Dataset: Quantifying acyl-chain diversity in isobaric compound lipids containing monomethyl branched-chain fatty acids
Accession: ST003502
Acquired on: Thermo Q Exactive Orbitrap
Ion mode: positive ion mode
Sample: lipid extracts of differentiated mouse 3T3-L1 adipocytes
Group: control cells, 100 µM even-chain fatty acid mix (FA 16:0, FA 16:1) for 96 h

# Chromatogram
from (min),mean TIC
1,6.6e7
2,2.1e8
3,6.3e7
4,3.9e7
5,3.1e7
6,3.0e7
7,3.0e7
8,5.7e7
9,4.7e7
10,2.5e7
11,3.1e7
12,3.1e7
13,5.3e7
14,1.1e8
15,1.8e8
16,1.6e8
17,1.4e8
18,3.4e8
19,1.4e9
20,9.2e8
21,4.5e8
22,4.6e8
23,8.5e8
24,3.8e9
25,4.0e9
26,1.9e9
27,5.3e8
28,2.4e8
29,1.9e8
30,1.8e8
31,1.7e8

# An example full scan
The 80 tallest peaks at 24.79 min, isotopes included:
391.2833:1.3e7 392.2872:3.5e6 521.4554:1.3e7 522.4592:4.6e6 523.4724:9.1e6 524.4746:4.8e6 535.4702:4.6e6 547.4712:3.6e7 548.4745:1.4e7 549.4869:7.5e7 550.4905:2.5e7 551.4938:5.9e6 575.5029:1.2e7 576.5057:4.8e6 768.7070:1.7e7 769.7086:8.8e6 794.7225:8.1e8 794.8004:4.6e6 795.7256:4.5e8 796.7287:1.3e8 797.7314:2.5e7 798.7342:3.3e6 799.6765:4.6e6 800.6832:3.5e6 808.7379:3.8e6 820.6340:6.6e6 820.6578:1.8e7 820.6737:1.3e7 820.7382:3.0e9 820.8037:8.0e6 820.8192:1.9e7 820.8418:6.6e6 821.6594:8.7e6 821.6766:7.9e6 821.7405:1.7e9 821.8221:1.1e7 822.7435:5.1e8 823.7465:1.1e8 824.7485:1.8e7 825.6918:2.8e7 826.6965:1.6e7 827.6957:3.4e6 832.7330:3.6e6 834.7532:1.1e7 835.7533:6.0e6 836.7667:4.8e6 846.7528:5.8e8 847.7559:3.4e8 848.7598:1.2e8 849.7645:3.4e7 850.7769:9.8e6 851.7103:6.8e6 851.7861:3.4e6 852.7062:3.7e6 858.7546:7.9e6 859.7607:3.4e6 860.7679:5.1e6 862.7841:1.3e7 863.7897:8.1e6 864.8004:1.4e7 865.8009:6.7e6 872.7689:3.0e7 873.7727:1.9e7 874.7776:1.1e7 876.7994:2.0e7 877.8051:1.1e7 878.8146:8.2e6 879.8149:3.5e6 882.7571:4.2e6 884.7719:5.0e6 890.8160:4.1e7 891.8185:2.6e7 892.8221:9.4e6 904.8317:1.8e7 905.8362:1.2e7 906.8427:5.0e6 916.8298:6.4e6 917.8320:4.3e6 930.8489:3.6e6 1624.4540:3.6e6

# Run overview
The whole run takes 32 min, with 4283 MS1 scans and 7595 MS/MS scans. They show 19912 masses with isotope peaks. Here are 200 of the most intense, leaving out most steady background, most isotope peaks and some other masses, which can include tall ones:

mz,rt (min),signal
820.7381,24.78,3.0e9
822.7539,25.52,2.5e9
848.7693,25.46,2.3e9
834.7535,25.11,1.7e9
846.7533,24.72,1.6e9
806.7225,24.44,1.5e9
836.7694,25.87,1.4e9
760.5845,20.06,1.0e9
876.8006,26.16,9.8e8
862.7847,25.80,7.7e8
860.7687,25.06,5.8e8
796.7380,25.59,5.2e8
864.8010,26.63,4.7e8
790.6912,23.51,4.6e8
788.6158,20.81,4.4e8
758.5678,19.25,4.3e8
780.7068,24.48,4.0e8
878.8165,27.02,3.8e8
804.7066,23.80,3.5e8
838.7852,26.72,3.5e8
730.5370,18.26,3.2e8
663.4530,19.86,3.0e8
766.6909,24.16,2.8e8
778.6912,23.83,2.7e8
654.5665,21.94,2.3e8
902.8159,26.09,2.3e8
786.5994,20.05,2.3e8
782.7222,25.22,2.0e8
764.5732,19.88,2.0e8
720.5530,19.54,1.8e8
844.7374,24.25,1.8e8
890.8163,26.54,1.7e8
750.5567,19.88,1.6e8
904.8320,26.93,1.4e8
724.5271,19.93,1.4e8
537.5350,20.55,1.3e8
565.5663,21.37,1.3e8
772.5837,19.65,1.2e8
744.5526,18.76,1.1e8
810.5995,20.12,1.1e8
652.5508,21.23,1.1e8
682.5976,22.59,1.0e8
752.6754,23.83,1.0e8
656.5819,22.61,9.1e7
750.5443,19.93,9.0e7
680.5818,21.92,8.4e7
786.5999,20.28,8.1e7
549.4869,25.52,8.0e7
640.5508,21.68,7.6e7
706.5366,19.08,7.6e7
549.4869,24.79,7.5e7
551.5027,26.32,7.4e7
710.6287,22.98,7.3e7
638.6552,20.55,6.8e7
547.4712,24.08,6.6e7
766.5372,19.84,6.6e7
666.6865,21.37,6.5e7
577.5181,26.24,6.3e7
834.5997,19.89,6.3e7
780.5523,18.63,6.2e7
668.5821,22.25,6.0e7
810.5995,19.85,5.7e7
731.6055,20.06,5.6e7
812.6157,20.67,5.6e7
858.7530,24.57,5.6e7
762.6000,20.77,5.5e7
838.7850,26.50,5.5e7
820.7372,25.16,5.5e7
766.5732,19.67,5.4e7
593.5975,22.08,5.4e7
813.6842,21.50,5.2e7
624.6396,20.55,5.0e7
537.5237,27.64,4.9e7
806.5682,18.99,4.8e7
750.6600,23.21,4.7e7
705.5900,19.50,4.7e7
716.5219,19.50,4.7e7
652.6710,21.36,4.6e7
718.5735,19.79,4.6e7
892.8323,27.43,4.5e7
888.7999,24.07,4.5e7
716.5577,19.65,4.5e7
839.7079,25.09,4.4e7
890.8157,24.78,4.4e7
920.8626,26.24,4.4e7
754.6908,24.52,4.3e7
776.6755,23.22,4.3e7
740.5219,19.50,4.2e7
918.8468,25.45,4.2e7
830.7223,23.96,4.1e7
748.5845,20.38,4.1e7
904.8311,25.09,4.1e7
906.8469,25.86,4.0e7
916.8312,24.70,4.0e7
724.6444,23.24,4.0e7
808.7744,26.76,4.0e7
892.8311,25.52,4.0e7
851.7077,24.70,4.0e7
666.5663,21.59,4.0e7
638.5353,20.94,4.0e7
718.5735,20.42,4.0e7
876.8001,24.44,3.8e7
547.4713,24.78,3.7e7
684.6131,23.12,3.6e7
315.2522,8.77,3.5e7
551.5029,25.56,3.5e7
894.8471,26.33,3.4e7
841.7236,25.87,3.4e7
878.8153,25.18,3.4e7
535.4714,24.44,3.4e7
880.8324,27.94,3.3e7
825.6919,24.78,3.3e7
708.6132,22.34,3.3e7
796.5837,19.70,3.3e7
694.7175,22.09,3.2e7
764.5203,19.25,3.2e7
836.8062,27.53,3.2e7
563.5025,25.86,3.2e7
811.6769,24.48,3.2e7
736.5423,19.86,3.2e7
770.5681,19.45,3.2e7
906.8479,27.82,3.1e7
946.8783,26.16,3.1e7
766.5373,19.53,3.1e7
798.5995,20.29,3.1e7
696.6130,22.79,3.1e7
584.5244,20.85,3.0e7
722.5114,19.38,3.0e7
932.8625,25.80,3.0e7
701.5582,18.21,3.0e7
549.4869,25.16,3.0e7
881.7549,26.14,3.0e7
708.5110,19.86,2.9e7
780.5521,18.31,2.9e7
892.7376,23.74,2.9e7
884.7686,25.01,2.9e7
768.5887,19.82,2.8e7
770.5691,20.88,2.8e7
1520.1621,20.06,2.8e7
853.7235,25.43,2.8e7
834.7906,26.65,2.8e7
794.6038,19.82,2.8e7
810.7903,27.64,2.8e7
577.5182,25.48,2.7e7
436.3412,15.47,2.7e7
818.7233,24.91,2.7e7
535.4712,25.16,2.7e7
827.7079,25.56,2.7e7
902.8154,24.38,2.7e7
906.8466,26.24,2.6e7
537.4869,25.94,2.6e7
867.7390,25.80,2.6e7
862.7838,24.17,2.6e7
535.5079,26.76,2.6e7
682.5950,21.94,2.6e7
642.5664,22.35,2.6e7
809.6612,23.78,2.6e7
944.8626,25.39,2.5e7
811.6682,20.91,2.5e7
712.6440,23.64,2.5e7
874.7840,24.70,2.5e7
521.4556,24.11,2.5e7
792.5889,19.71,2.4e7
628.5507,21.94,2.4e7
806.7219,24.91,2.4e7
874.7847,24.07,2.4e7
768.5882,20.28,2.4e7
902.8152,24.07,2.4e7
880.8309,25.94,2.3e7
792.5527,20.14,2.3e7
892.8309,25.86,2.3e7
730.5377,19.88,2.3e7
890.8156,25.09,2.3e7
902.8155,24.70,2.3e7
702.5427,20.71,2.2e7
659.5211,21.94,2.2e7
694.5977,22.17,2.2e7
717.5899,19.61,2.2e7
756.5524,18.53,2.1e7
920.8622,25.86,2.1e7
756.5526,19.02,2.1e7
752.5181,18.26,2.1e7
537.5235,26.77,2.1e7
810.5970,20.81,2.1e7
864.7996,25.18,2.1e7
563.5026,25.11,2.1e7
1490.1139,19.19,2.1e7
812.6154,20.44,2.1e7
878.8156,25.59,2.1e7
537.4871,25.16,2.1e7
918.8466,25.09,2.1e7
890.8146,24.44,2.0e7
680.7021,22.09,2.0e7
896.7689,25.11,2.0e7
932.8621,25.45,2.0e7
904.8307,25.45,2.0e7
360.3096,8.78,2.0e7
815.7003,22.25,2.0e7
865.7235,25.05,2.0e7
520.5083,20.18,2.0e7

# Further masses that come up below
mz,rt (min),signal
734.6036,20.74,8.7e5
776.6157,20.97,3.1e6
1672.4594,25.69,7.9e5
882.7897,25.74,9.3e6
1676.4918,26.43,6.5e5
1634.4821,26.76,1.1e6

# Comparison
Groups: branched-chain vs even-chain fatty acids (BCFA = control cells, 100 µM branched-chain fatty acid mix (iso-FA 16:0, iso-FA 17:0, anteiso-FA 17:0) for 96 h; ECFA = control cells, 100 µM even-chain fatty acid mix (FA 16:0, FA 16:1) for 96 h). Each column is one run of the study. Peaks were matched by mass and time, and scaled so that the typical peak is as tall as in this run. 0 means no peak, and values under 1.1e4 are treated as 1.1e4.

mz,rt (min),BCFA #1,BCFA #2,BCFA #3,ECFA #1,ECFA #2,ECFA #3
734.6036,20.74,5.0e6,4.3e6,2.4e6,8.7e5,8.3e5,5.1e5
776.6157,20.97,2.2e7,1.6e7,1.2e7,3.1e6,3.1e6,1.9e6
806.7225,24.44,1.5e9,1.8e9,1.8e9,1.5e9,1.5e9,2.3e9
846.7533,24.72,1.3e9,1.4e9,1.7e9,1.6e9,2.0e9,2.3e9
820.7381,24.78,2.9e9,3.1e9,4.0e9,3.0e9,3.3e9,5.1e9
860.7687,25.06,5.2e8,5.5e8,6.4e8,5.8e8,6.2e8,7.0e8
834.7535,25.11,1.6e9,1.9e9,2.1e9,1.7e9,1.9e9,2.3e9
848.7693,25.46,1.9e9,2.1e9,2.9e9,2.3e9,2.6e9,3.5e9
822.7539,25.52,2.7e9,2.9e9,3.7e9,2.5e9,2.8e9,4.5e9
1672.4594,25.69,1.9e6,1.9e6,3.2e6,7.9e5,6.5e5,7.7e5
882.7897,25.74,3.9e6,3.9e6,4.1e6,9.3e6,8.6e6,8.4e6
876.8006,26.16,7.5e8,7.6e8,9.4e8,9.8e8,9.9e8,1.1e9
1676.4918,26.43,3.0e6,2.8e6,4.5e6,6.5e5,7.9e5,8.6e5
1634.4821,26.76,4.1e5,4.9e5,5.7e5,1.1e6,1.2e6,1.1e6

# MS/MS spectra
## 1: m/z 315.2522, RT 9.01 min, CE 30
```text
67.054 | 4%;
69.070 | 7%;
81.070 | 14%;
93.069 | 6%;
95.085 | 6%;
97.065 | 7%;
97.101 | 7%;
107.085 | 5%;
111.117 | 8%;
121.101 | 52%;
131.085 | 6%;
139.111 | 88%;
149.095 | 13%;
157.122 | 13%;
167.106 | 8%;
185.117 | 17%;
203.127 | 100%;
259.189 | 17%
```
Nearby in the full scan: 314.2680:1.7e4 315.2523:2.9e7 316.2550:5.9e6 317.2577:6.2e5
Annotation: Dibutyl sebacate, C18H34O4, [M+H]+, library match (level 2). SMILES CCCCOC(=O)CCCCCCCCC(=O)OCCCC.
Assigned peaks:
- 67.054 = C5H7+
- 69.070 = C5H9+
- 81.070 = C6H9+
- 93.069 = C7H9+
- 95.085 = C7H11+
- 97.065 = C6H9O+
- 97.101 = C7H13+
- 107.085 = C8H11+
- 111.117 = C8H15+
- 121.101 = C9H13+
- 131.085 = C10H11+
- 139.111 = C9H15O+ (loss of C9H20O3)
- 149.095 = C10H13O+
- 157.122 = C9H17O2+ (*CCCCC(=O)OCCCC)
- 167.106 = C10H15O2+
- 185.117 = C10H17O3+ (loss of C8H18O)
- 203.127 = C10H19O4+ (loss of C8H16)
- 259.189 = C14H27O4+ (*OC(=O)CCCCCCCCC(=O)OCCCC)

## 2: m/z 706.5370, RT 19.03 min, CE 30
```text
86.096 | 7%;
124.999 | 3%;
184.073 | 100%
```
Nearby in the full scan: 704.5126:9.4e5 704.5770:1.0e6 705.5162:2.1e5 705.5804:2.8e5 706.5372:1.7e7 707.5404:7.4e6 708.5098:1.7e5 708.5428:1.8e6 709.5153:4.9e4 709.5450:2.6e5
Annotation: [M+H]+ of PC 30:0, C38H76NO8P. Confidence 0.93.
Assigned peaks:
- 86.096 = C5H12N+
- 184.073 = C5H15NO4P+

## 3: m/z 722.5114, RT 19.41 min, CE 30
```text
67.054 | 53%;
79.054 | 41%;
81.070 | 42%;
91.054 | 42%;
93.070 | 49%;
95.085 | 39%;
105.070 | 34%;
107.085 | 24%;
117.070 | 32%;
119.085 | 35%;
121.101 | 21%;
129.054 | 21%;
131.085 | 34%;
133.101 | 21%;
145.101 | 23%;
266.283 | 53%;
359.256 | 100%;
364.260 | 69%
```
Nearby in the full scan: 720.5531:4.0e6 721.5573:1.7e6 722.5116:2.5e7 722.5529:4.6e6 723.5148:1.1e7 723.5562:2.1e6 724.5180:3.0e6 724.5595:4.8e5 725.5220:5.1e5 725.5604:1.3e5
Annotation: [M+H]+ of C41H72NO7P. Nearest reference: PE O-36:6; the fit is partial.
Assigned peaks:
- 91.054 = C7H7+
- 93.070 = C7H9+
- 95.085 = C7H11+
- 105.070 = C8H9+
- 107.085 = C8H11+
- 117.070 = C9H9+
- 119.085 = C9H11+
- 121.101 = C9H13+
- 129.054 = C6H9O3+
- 131.085 = C10H11+
- 133.101 = C10H13+
- 145.101 = C11H13+
- 266.283 = C18H36N+
- 359.256 = C23H35O3+
- 364.260 = C18H39NO4P+

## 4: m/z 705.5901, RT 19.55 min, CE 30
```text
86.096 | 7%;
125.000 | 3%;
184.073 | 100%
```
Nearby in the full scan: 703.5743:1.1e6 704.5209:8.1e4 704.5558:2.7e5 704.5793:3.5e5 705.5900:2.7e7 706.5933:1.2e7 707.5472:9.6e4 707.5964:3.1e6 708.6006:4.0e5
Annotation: sphingomyelin; SM 34:0;O2; C39H81N2O6P; [M+H]+. Only the total of carbons and double bonds is known.
Assigned peaks:
- 86.096 = C5H12N+
- 184.073 = C5H15NO4P+

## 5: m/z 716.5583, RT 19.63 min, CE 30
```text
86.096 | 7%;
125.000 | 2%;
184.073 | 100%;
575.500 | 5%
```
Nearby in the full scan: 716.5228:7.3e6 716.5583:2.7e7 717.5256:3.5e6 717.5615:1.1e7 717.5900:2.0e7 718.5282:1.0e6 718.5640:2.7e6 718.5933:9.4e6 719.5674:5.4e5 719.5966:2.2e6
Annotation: Lipid: PC O-32:2 (C40H78NO7P, [M+H]+).
Assigned peaks:
- 86.096 = C5H12N+
- 184.073 = C5H15NO4P+
- 575.500 = C37H67O4+

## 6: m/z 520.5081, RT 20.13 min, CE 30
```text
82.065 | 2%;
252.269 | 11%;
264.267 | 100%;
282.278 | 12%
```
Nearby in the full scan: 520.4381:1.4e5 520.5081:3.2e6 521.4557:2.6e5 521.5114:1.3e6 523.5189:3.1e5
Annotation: [M+H-H2O]+ of Cer 18:1;O2/16:0, C34H67NO3 (rule-based lipid annotation).
Assigned peaks:
- 252.269 = C17H34N+
- 264.267 = C18H34N+
- 282.278 = C18H36NO+

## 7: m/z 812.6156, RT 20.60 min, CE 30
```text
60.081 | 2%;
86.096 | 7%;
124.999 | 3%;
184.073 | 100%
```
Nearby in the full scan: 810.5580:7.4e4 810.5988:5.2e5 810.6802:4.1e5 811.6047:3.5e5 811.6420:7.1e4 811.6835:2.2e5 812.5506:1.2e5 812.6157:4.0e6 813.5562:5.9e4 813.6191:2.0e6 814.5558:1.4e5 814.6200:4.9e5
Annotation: [M+H]+ of PC 38:3, C46H86NO8P. Confidence 0.98.
Assigned peaks:
- 86.096 = C5H12N+
- 184.073 = C5H15NO4P+

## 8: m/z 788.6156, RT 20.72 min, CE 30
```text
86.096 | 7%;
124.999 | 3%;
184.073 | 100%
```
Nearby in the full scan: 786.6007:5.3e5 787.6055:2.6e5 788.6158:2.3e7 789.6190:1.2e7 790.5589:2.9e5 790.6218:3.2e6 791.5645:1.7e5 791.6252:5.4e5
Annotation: [M+H]+ of PC 36:1, C44H86NO8P. Confidence 0.96.
Assigned peaks:
- 86.096 = C5H12N+
- 184.073 = C5H15NO4P+

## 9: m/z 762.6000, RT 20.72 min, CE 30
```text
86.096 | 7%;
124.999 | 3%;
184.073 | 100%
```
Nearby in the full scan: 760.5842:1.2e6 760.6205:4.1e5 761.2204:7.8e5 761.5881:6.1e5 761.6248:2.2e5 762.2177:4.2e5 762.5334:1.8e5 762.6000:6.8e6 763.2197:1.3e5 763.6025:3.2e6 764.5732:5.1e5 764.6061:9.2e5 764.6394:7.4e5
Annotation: [M+H]+ of PC 34:0, C42H84NO8P. Confidence 0.94.
Assigned peaks:
- 86.096 = C5H12N+
- 184.073 = C5H15NO4P+

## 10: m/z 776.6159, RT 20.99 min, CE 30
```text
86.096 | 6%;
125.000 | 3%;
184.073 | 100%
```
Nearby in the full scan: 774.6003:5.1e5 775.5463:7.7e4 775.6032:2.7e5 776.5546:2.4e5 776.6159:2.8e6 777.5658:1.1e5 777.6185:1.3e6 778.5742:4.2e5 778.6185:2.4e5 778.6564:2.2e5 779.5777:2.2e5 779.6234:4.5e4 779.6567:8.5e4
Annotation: Level 3: PC 35:0 | C43H86NO8P | [M+H]+.
Assigned peaks:
- 86.096 = C5H12N+
- 184.073 = C5H15NO4P+

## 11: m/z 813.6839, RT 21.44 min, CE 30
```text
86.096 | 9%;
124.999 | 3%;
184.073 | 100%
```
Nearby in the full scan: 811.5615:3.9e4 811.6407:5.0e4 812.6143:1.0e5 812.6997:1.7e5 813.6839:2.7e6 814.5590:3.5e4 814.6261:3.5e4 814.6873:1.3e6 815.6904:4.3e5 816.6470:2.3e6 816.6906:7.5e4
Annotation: [M+H]+ of SM 42:2;O2, C47H93N2O6P. Confidence 0.99.
Assigned peaks:
- 86.096 = C5H12N+
- 184.073 = C5H15NO4P+

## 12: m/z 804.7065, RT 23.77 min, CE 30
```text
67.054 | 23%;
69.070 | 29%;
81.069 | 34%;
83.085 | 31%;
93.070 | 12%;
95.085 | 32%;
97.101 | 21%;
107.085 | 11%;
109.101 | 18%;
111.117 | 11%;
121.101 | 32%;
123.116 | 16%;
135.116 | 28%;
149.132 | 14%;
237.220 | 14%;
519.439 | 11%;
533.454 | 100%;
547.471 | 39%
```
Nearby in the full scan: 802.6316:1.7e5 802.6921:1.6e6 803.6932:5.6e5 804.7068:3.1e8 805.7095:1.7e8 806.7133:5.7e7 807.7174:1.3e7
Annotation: Lipid: TG 47:3 (C50H90O6, [M+NH4]+). Only the total of carbons and double bonds is known.
Assigned peaks:
- 67.054 = C5H7+
- 69.070 = C5H9+
- 81.069 = C6H9+
- 83.085 = C6H11+
- 93.070 = C7H9+
- 95.085 = C7H11+
- 97.101 = C7H13+
- 107.085 = C8H11+
- 109.101 = C8H13+
- 111.117 = C8H15+
- 121.101 = C9H13+
- 123.116 = C9H15+
- 135.116 = C10H15+
- 149.132 = C11H17+
- 237.220 = C16H29O+
- 519.439 = C33H59O4+
- 533.454 = C34H61O4+
- 547.471 = C35H63O4+

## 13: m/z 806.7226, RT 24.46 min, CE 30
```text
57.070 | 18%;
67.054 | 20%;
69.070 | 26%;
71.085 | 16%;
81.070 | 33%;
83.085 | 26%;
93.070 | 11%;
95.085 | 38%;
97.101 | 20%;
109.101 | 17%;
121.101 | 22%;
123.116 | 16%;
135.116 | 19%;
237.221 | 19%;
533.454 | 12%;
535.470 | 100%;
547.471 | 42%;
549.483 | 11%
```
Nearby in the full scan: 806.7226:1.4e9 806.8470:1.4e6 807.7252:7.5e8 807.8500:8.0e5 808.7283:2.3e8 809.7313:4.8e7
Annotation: Lipid: TG 47:2 (C50H92O6, [M+NH4]+).
Assigned peaks:
- 57.070 = C4H9+
- 67.054 = C5H7+
- 69.070 = C5H9+
- 71.085 = C5H11+
- 81.070 = C6H9+
- 83.085 = C6H11+
- 93.070 = C7H9+
- 95.085 = C7H11+
- 97.101 = C7H13+
- 109.101 = C8H13+
- 121.101 = C9H13+
- 123.116 = C9H15+
- 135.116 = C10H15+
- 237.221 = C16H29O+
- 533.454 = C34H61O4+
- 535.470 = C34H63O4+
- 547.471 = C35H63O4+

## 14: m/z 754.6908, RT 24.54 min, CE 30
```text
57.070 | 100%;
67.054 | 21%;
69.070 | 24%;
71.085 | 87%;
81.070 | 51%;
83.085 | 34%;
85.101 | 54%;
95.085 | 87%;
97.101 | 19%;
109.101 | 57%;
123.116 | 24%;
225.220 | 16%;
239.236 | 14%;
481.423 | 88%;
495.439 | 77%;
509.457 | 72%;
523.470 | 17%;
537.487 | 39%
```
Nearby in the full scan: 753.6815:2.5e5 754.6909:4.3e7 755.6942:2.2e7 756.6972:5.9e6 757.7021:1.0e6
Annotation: Lipid: TG 43:0 (C46H88O6, [M+NH4]+).
Assigned peaks:
- 57.070 = C4H9+
- 67.054 = C5H7+
- 69.070 = C5H9+
- 71.085 = C5H11+
- 81.070 = C6H9+
- 83.085 = C6H11+
- 85.101 = C6H13+
- 95.085 = C7H11+
- 97.101 = C7H13+
- 109.101 = C8H13+
- 123.116 = C9H15+
- 225.220 = C15H29O+
- 239.236 = C16H31O+
- 481.423 = C30H57O4+
- 495.439 = C31H59O4+
- 509.457 = C32H61O4+
- 523.470 = C33H63O4+
- 537.487 = C34H65O4+

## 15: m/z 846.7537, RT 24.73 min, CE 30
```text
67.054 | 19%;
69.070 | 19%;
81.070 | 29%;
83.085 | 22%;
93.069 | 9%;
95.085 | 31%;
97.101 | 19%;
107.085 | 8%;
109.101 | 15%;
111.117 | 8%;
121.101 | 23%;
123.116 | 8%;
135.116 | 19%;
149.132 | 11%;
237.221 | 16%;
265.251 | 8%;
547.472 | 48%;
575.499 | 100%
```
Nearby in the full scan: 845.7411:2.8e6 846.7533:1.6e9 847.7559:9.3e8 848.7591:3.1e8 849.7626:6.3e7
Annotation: [M+NH4]+ of TG 50:3, C53H96O6 (rule-based lipid annotation).
Assigned peaks:
- 67.054 = C5H7+
- 69.070 = C5H9+
- 81.070 = C6H9+
- 83.085 = C6H11+
- 93.069 = C7H9+
- 95.085 = C7H11+
- 97.101 = C7H13+
- 107.085 = C8H11+
- 109.101 = C8H13+
- 111.117 = C8H15+
- 121.101 = C9H13+
- 123.116 = C9H15+
- 135.116 = C10H15+
- 149.132 = C11H17+
- 237.221 = C16H29O+
- 265.251 = C18H33O+
- 547.472 = C35H63O4+

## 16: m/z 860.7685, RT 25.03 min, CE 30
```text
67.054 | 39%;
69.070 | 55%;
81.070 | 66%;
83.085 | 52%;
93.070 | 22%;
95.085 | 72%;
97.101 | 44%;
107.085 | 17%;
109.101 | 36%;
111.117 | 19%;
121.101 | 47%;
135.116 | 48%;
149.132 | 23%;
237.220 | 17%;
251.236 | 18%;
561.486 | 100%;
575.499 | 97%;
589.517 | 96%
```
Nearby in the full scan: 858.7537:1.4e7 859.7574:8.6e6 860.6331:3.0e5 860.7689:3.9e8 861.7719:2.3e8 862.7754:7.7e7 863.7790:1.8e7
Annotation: [M+NH4]+ of TG 51:3, C54H98O6 (rule-based lipid annotation).
Assigned peaks:
- 67.054 = C5H7+
- 69.070 = C5H9+
- 81.070 = C6H9+
- 83.085 = C6H11+
- 93.070 = C7H9+
- 95.085 = C7H11+
- 97.101 = C7H13+
- 107.085 = C8H11+
- 109.101 = C8H13+
- 111.117 = C8H15+
- 121.101 = C9H13+
- 135.116 = C10H15+
- 149.132 = C11H17+
- 237.220 = C16H29O+
- 251.236 = C17H31O+
- 561.486 = C36H65O4+
- 589.517 = C38H69O4+

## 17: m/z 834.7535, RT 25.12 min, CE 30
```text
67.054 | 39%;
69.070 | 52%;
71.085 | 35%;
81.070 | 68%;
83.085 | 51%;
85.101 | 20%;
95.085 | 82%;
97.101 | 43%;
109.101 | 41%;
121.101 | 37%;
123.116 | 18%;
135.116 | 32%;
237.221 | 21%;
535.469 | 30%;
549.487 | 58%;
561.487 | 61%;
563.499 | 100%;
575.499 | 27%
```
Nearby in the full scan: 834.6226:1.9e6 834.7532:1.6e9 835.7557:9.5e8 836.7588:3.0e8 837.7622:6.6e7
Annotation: triacylglycerol; TG 49:2; C52H96O6; [M+NH4]+.
Assigned peaks:
- 67.054 = C5H7+
- 69.070 = C5H9+
- 71.085 = C5H11+
- 81.070 = C6H9+
- 83.085 = C6H11+
- 85.101 = C6H13+
- 95.085 = C7H11+
- 97.101 = C7H13+
- 109.101 = C8H13+
- 121.101 = C9H13+
- 123.116 = C9H15+
- 135.116 = C10H15+
- 237.221 = C16H29O+
- 535.469 = C34H63O4+
- 549.487 = C35H65O4+
- 561.487 = C36H65O4+

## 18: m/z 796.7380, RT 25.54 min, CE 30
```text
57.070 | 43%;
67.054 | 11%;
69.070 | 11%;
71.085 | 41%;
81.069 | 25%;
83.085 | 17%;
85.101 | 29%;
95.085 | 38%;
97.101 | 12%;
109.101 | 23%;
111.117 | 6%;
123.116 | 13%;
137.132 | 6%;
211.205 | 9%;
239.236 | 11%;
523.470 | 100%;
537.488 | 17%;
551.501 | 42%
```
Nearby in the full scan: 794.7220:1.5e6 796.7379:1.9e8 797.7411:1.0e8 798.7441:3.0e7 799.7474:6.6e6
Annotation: [M+NH4]+ of TG 46:0, C49H94O6 (rule-based lipid annotation).
Assigned peaks:
- 57.070 = C4H9+
- 67.054 = C5H7+
- 69.070 = C5H9+
- 71.085 = C5H11+
- 81.069 = C6H9+
- 83.085 = C6H11+
- 85.101 = C6H13+
- 95.085 = C7H11+
- 97.101 = C7H13+
- 109.101 = C8H13+
- 111.117 = C8H15+
- 123.116 = C9H15+
- 137.132 = C10H17+
- 211.205 = C14H27O+
- 239.236 = C16H31O+
- 523.470 = C33H63O4+
- 537.488 = C34H65O4+
- 551.501 = C35H67O4+

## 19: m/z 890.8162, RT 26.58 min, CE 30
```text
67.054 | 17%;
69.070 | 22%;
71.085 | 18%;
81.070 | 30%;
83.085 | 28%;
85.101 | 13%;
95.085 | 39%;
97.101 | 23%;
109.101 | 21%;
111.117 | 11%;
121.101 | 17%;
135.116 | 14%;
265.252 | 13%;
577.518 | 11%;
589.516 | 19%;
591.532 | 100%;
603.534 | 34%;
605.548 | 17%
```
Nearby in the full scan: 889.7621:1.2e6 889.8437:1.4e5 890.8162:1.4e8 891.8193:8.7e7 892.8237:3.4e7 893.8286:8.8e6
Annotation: Level 3: TG 53:2 | C56H104O6 | [M+NH4]+.
Assigned peaks:
- 67.054 = C5H7+
- 69.070 = C5H9+
- 71.085 = C5H11+
- 81.070 = C6H9+
- 83.085 = C6H11+
- 85.101 = C6H13+
- 95.085 = C7H11+
- 97.101 = C7H13+
- 109.101 = C8H13+
- 111.117 = C8H15+
- 121.101 = C9H13+
- 135.116 = C10H15+
- 265.252 = C18H33O+
- 577.518 = C37H69O4+
- 589.516 = C38H69O4+
- 591.532 = C38H71O4+
- 603.534 = C39H71O4+
- 605.548 = C39H73O4+

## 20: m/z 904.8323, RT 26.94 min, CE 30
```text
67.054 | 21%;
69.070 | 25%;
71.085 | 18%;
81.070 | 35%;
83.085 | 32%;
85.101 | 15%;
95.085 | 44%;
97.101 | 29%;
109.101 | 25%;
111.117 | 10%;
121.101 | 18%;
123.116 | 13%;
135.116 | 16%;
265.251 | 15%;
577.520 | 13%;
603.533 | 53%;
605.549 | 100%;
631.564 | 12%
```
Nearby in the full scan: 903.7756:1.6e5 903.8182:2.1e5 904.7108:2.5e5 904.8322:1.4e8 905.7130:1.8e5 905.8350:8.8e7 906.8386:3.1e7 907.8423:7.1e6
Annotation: triacylglycerol; TG 54:2; C57H106O6; [M+NH4]+.
Assigned peaks:
- 67.054 = C5H7+
- 69.070 = C5H9+
- 71.085 = C5H11+
- 81.070 = C6H9+
- 83.085 = C6H11+
- 85.101 = C6H13+
- 95.085 = C7H11+
- 97.101 = C7H13+
- 109.101 = C8H13+
- 111.117 = C8H15+
- 121.101 = C9H13+
- 123.116 = C9H15+
- 135.116 = C10H15+
- 265.251 = C18H33O+
- 603.533 = C39H71O4+
- 605.549 = C39H73O4+
- 631.564 = C41H75O4+

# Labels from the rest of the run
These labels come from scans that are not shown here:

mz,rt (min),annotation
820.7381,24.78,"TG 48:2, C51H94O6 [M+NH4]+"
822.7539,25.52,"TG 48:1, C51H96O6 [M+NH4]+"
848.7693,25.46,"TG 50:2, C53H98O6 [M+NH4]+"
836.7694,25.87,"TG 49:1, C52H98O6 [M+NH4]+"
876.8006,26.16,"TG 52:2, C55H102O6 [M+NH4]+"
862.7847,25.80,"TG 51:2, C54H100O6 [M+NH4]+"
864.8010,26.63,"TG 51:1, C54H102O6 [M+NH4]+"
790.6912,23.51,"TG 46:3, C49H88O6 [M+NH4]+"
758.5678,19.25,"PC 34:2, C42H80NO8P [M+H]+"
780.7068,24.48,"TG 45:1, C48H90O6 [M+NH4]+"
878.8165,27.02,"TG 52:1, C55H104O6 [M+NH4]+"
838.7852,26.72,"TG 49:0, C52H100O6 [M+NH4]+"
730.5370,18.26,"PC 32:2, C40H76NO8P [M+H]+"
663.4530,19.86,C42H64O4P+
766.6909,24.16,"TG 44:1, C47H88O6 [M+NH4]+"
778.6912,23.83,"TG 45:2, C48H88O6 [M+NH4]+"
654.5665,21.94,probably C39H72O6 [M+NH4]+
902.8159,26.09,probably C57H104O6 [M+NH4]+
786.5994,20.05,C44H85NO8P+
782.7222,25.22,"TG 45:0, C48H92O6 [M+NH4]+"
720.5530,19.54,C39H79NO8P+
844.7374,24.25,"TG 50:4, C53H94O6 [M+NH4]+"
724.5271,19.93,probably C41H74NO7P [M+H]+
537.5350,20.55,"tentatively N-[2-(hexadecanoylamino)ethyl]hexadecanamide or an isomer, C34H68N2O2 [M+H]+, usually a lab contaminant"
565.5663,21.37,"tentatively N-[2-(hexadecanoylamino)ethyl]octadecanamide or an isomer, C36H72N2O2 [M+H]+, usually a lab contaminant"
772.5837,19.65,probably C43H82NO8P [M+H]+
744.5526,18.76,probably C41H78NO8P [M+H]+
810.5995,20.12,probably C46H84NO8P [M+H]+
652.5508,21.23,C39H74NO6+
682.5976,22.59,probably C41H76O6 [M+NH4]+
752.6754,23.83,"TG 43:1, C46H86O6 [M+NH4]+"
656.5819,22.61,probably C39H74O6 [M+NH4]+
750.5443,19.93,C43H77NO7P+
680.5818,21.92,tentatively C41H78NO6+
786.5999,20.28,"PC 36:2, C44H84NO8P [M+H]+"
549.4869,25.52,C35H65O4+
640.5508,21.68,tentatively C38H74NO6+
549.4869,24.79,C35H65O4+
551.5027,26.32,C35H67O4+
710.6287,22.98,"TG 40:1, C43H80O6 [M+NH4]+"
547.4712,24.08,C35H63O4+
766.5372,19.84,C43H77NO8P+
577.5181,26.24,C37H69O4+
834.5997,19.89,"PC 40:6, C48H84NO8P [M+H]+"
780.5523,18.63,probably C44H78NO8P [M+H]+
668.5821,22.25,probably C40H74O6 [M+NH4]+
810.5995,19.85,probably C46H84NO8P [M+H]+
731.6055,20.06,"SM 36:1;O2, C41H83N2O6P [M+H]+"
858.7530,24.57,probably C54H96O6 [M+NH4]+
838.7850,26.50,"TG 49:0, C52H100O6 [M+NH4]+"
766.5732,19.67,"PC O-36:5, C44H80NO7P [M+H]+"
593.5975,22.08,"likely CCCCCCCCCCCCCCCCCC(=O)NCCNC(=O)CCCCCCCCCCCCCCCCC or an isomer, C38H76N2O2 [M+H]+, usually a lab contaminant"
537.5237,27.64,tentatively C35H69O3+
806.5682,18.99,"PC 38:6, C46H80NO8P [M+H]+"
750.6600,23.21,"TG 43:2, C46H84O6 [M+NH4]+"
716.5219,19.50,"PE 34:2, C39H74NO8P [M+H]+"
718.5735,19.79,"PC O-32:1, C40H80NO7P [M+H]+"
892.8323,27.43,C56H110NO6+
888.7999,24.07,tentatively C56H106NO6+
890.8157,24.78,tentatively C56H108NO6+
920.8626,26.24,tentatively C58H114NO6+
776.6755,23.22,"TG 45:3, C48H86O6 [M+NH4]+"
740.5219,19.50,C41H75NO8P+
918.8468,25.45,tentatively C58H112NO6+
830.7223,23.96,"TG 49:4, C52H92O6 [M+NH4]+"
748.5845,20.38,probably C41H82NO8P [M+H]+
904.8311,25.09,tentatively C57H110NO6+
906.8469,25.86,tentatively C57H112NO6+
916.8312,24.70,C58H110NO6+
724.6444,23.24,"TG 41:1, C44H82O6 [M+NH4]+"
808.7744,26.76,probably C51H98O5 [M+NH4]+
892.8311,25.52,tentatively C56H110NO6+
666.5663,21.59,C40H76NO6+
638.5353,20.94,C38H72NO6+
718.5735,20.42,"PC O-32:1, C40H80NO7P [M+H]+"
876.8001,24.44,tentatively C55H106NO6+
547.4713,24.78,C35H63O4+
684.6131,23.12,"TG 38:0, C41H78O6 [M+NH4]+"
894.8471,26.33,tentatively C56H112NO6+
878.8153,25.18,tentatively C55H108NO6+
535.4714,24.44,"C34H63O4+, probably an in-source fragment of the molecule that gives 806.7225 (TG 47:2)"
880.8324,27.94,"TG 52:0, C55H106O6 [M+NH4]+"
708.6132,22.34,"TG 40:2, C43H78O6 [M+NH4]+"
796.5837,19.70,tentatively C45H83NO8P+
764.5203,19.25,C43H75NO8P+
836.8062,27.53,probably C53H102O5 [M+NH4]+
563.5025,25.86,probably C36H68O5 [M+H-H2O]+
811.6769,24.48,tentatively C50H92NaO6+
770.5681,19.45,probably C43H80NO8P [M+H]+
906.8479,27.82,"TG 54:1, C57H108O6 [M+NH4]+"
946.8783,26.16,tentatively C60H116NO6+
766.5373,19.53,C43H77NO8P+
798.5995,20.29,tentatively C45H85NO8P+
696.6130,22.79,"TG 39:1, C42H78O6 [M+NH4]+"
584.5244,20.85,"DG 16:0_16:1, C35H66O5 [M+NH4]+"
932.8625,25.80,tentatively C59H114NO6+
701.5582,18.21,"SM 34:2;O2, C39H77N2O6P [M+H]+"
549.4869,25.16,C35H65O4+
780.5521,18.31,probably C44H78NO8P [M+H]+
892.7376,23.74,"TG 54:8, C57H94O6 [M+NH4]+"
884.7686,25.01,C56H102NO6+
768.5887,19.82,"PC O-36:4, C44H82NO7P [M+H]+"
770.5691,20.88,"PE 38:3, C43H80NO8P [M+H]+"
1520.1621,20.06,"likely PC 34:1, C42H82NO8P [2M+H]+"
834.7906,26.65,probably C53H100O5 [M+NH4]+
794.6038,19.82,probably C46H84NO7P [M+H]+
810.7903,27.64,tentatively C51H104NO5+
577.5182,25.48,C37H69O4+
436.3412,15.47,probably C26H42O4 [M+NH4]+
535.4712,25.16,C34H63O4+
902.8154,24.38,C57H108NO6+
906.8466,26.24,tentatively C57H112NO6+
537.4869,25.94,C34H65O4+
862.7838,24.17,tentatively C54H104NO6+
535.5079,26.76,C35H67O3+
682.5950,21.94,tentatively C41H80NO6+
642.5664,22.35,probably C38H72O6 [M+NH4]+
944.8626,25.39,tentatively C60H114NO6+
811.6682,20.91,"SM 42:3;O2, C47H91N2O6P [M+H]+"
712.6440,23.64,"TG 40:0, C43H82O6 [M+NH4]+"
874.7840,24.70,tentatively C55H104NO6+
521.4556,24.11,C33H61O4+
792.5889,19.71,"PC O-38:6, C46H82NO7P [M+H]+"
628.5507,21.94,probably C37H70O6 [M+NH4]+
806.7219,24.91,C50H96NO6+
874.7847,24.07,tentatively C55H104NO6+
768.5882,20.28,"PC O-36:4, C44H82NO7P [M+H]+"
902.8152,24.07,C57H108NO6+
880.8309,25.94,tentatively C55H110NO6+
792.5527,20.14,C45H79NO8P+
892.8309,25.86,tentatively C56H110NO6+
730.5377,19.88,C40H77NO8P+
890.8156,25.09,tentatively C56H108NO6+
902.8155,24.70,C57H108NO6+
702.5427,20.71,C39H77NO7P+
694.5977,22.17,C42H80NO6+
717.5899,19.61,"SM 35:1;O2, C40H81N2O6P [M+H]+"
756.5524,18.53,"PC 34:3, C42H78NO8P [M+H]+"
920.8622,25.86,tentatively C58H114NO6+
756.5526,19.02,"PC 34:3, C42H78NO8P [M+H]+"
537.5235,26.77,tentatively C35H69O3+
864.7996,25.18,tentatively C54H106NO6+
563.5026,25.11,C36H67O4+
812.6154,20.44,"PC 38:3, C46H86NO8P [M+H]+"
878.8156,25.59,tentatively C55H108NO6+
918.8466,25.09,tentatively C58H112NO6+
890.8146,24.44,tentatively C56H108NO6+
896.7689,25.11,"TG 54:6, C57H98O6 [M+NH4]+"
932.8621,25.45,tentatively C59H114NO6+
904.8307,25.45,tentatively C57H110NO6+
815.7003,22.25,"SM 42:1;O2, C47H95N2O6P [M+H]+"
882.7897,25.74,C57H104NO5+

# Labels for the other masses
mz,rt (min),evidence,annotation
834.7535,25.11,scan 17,"TG 49:2, C52H96O6 [M+NH4]+"
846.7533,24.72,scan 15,"TG 50:3, C53H96O6 [M+NH4]+"
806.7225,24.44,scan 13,"TG 47:2, C50H92O6 [M+NH4]+"
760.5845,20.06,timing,probably [M+H]+ of the molecule that gives 1520.1621 (likely PC 34:1)
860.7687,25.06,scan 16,"TG 51:3, C54H98O6 [M+NH4]+"
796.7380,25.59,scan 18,"TG 46:0, C49H94O6 [M+NH4]+"
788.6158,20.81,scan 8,"PC 36:1, C44H86NO8P [M+H]+"
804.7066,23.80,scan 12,"TG 47:3, C50H90O6 [M+NH4]+"
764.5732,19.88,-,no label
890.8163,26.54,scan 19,"TG 53:2, C56H104O6 [M+NH4]+"
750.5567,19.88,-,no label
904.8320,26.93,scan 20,"TG 54:2, C57H106O6 [M+NH4]+"
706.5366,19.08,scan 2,"PC 30:0, C38H76NO8P [M+H]+"
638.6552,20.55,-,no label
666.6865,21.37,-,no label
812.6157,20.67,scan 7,"PC 38:3, C46H86NO8P [M+H]+"
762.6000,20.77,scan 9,"PC 34:0, C42H84NO8P [M+H]+"
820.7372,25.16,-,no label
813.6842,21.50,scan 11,"SM 42:2;O2, C47H93N2O6P [M+H]+"
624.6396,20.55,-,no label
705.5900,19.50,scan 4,"SM 34:0;O2, C39H81N2O6P [M+H]+"
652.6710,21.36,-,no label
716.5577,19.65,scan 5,"PC O-32:2, C40H78NO7P [M+H]+"
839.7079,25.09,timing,probably [M+Na]+ of the molecule that gives 834.7535 (TG 49:2)
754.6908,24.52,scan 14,"TG 43:0, C46H88O6 [M+NH4]+"
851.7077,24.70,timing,probably [M+Na]+ of the molecule that gives 846.7533 (TG 50:3)
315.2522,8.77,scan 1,"putatively Dibutyl sebacate, C18H34O4 [M+H]+, usually a lab contaminant"
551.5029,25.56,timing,probably an in-source fragment of the molecule that gives 796.7380 (TG 46:0)
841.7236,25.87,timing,probably [M+Na]+ of the molecule that gives 836.7694 (TG 49:1)
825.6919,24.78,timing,probably [M+Na]+ of the molecule that gives 820.7381 (TG 48:2)
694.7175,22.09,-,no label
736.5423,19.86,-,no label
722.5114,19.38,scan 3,"tentatively PE O-36:6 or an isomer, C41H72NO7P [M+H]+"
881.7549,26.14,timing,probably [M+Na]+ of the molecule that gives 876.8006 (TG 52:2)
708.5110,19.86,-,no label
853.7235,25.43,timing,probably [M+Na]+ of the molecule that gives 848.7693 (TG 50:2)
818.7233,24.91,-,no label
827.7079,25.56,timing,probably [M+Na]+ of the molecule that gives 822.7539 (TG 48:1)
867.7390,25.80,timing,probably [M+Na]+ of the molecule that gives 862.7847 (TG 51:2)
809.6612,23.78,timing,probably [M+Na]+ of the molecule that gives 804.7066 (TG 47:3)
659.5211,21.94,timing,probably [M+Na]+ of the molecule that gives 654.5665 (C39H72O6)
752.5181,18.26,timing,probably [M+Na]+ of the molecule that gives 730.5370 (PC 32:2)
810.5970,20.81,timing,probably [M+Na]+ of the molecule that gives 788.6158 (PC 36:1)
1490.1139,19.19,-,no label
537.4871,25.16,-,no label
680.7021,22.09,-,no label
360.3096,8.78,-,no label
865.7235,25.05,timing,probably [M+Na]+ of the molecule that gives 860.7687 (TG 51:3)
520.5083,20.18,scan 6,"Cer 18:1;O2/16:0, C34H67NO3 [M+H-H2O]+"
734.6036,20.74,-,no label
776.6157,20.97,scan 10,"PC 35:0, C43H86NO8P [M+H]+"
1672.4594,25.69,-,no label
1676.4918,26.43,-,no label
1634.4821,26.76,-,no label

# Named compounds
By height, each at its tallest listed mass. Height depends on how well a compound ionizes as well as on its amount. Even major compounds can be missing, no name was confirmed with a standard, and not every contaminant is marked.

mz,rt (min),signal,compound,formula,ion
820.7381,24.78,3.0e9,TG 48:2,C51H94O6,[M+NH4]+
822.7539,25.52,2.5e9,TG 48:1,C51H96O6,[M+NH4]+
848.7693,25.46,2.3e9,TG 50:2,C53H98O6,[M+NH4]+
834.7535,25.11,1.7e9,TG 49:2,C52H96O6,[M+NH4]+
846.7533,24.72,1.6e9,TG 50:3,C53H96O6,[M+NH4]+
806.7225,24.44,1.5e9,TG 47:2,C50H92O6,[M+NH4]+
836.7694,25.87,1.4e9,TG 49:1,C52H98O6,[M+NH4]+
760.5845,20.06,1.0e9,likely PC 34:1,C42H82NO8P,probably [M+H]+
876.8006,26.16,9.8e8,TG 52:2,C55H102O6,[M+NH4]+
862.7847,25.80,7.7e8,TG 51:2,C54H100O6,[M+NH4]+
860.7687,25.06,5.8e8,TG 51:3,C54H98O6,[M+NH4]+
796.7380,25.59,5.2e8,TG 46:0,C49H94O6,[M+NH4]+
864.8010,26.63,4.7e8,TG 51:1,C54H102O6,[M+NH4]+
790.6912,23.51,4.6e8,TG 46:3,C49H88O6,[M+NH4]+
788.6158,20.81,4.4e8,PC 36:1,C44H86NO8P,[M+H]+
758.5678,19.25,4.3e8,PC 34:2,C42H80NO8P,[M+H]+
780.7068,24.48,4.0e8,TG 45:1,C48H90O6,[M+NH4]+
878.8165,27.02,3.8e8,TG 52:1,C55H104O6,[M+NH4]+
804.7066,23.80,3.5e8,TG 47:3,C50H90O6,[M+NH4]+
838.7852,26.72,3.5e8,TG 49:0,C52H100O6,[M+NH4]+
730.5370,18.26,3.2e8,PC 32:2,C40H76NO8P,[M+H]+
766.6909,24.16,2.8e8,TG 44:1,C47H88O6,[M+NH4]+
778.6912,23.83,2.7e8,TG 45:2,C48H88O6,[M+NH4]+
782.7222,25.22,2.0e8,TG 45:0,C48H92O6,[M+NH4]+
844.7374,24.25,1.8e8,TG 50:4,C53H94O6,[M+NH4]+
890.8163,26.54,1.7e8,TG 53:2,C56H104O6,[M+NH4]+
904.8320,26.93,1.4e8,TG 54:2,C57H106O6,[M+NH4]+
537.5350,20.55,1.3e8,"tentatively N-[2-(hexadecanoylamino)ethyl]hexadecanamide or an isomer, usually a lab contaminant",C34H68N2O2,[M+H]+
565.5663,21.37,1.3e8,"tentatively N-[2-(hexadecanoylamino)ethyl]octadecanamide or an isomer, usually a lab contaminant",C36H72N2O2,[M+H]+
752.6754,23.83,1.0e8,TG 43:1,C46H86O6,[M+NH4]+
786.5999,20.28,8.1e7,PC 36:2,C44H84NO8P,[M+H]+
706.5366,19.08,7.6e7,PC 30:0,C38H76NO8P,[M+H]+
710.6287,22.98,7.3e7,TG 40:1,C43H80O6,[M+NH4]+
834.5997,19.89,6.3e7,PC 40:6,C48H84NO8P,[M+H]+
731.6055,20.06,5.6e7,SM 36:1;O2,C41H83N2O6P,[M+H]+
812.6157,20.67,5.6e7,PC 38:3,C46H86NO8P,[M+H]+
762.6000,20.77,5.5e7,PC 34:0,C42H84NO8P,[M+H]+
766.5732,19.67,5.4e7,PC O-36:5,C44H80NO7P,[M+H]+
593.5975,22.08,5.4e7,"likely CCCCCCCCCCCCCCCCCC(=O)NCCNC(=O)CCCCCCCCCCCCCCCCC or an isomer, usually a lab contaminant",C38H76N2O2,[M+H]+
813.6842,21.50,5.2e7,SM 42:2;O2,C47H93N2O6P,[M+H]+
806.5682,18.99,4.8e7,PC 38:6,C46H80NO8P,[M+H]+
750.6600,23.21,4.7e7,TG 43:2,C46H84O6,[M+NH4]+
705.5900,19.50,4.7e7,SM 34:0;O2,C39H81N2O6P,[M+H]+
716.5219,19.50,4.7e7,PE 34:2,C39H74NO8P,[M+H]+
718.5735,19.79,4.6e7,PC O-32:1,C40H80NO7P,[M+H]+
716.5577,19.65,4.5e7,PC O-32:2,C40H78NO7P,[M+H]+
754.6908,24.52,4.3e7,TG 43:0,C46H88O6,[M+NH4]+
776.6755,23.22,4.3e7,TG 45:3,C48H86O6,[M+NH4]+
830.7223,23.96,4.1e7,TG 49:4,C52H92O6,[M+NH4]+
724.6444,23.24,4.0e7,TG 41:1,C44H82O6,[M+NH4]+
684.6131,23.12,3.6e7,TG 38:0,C41H78O6,[M+NH4]+
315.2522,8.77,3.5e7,"putatively Dibutyl sebacate, usually a lab contaminant",C18H34O4,[M+H]+
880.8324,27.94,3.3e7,TG 52:0,C55H106O6,[M+NH4]+
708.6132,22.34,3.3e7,TG 40:2,C43H78O6,[M+NH4]+
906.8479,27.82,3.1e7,TG 54:1,C57H108O6,[M+NH4]+
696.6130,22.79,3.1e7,TG 39:1,C42H78O6,[M+NH4]+
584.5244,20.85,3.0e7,DG 16:0_16:1,C35H66O5,[M+NH4]+
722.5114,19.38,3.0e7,tentatively PE O-36:6 or an isomer,C41H72NO7P,[M+H]+
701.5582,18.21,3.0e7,SM 34:2;O2,C39H77N2O6P,[M+H]+
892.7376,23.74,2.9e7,TG 54:8,C57H94O6,[M+NH4]+
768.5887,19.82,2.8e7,PC O-36:4,C44H82NO7P,[M+H]+
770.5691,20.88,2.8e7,PE 38:3,C43H80NO8P,[M+H]+
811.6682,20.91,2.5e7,SM 42:3;O2,C47H91N2O6P,[M+H]+
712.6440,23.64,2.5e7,TG 40:0,C43H82O6,[M+NH4]+
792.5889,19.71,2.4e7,PC O-38:6,C46H82NO7P,[M+H]+
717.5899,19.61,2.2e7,SM 35:1;O2,C40H81N2O6P,[M+H]+
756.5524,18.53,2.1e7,PC 34:3,C42H78NO8P,[M+H]+
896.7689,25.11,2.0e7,TG 54:6,C57H98O6,[M+NH4]+
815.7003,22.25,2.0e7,SM 42:1;O2,C47H95N2O6P,[M+H]+
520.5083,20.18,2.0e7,Cer 18:1;O2/16:0,C34H67NO3,[M+H-H2O]+

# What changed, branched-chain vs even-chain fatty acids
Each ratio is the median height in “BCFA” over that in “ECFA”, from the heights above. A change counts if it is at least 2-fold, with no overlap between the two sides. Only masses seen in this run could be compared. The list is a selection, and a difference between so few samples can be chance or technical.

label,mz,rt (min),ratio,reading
no label,734.6036,20.74,5.2,higher in BCFA
"PC 35:0, C43H86NO8P [M+H]+",776.6157,20.97,5.2,higher in BCFA
no label,1676.4918,26.43,3.8,higher in BCFA
no label,1672.4594,25.69,2.5,higher in BCFA
"TG 47:2, C50H92O6 [M+NH4]+",806.7225,24.44,1.2,no clear change
"TG 48:1, C51H96O6 [M+NH4]+",822.7539,25.52,1,no clear change
"TG 49:2, C52H96O6 [M+NH4]+",834.7535,25.11,1,no clear change
"TG 48:2, C51H94O6 [M+NH4]+",820.7381,24.78,0.94,no clear change
"TG 51:3, C54H98O6 [M+NH4]+",860.7687,25.06,0.89,no clear change
"TG 50:2, C53H98O6 [M+NH4]+",848.7693,25.46,0.81,no clear change
"TG 52:2, C55H102O6 [M+NH4]+",876.8006,26.16,0.77,no clear change
"TG 50:3, C53H96O6 [M+NH4]+",846.7533,24.72,0.7,no clear change
C57H104NO5+,882.7897,25.74,0.45,lower in BCFA
no label,1634.4821,26.76,0.45,lower in BCFA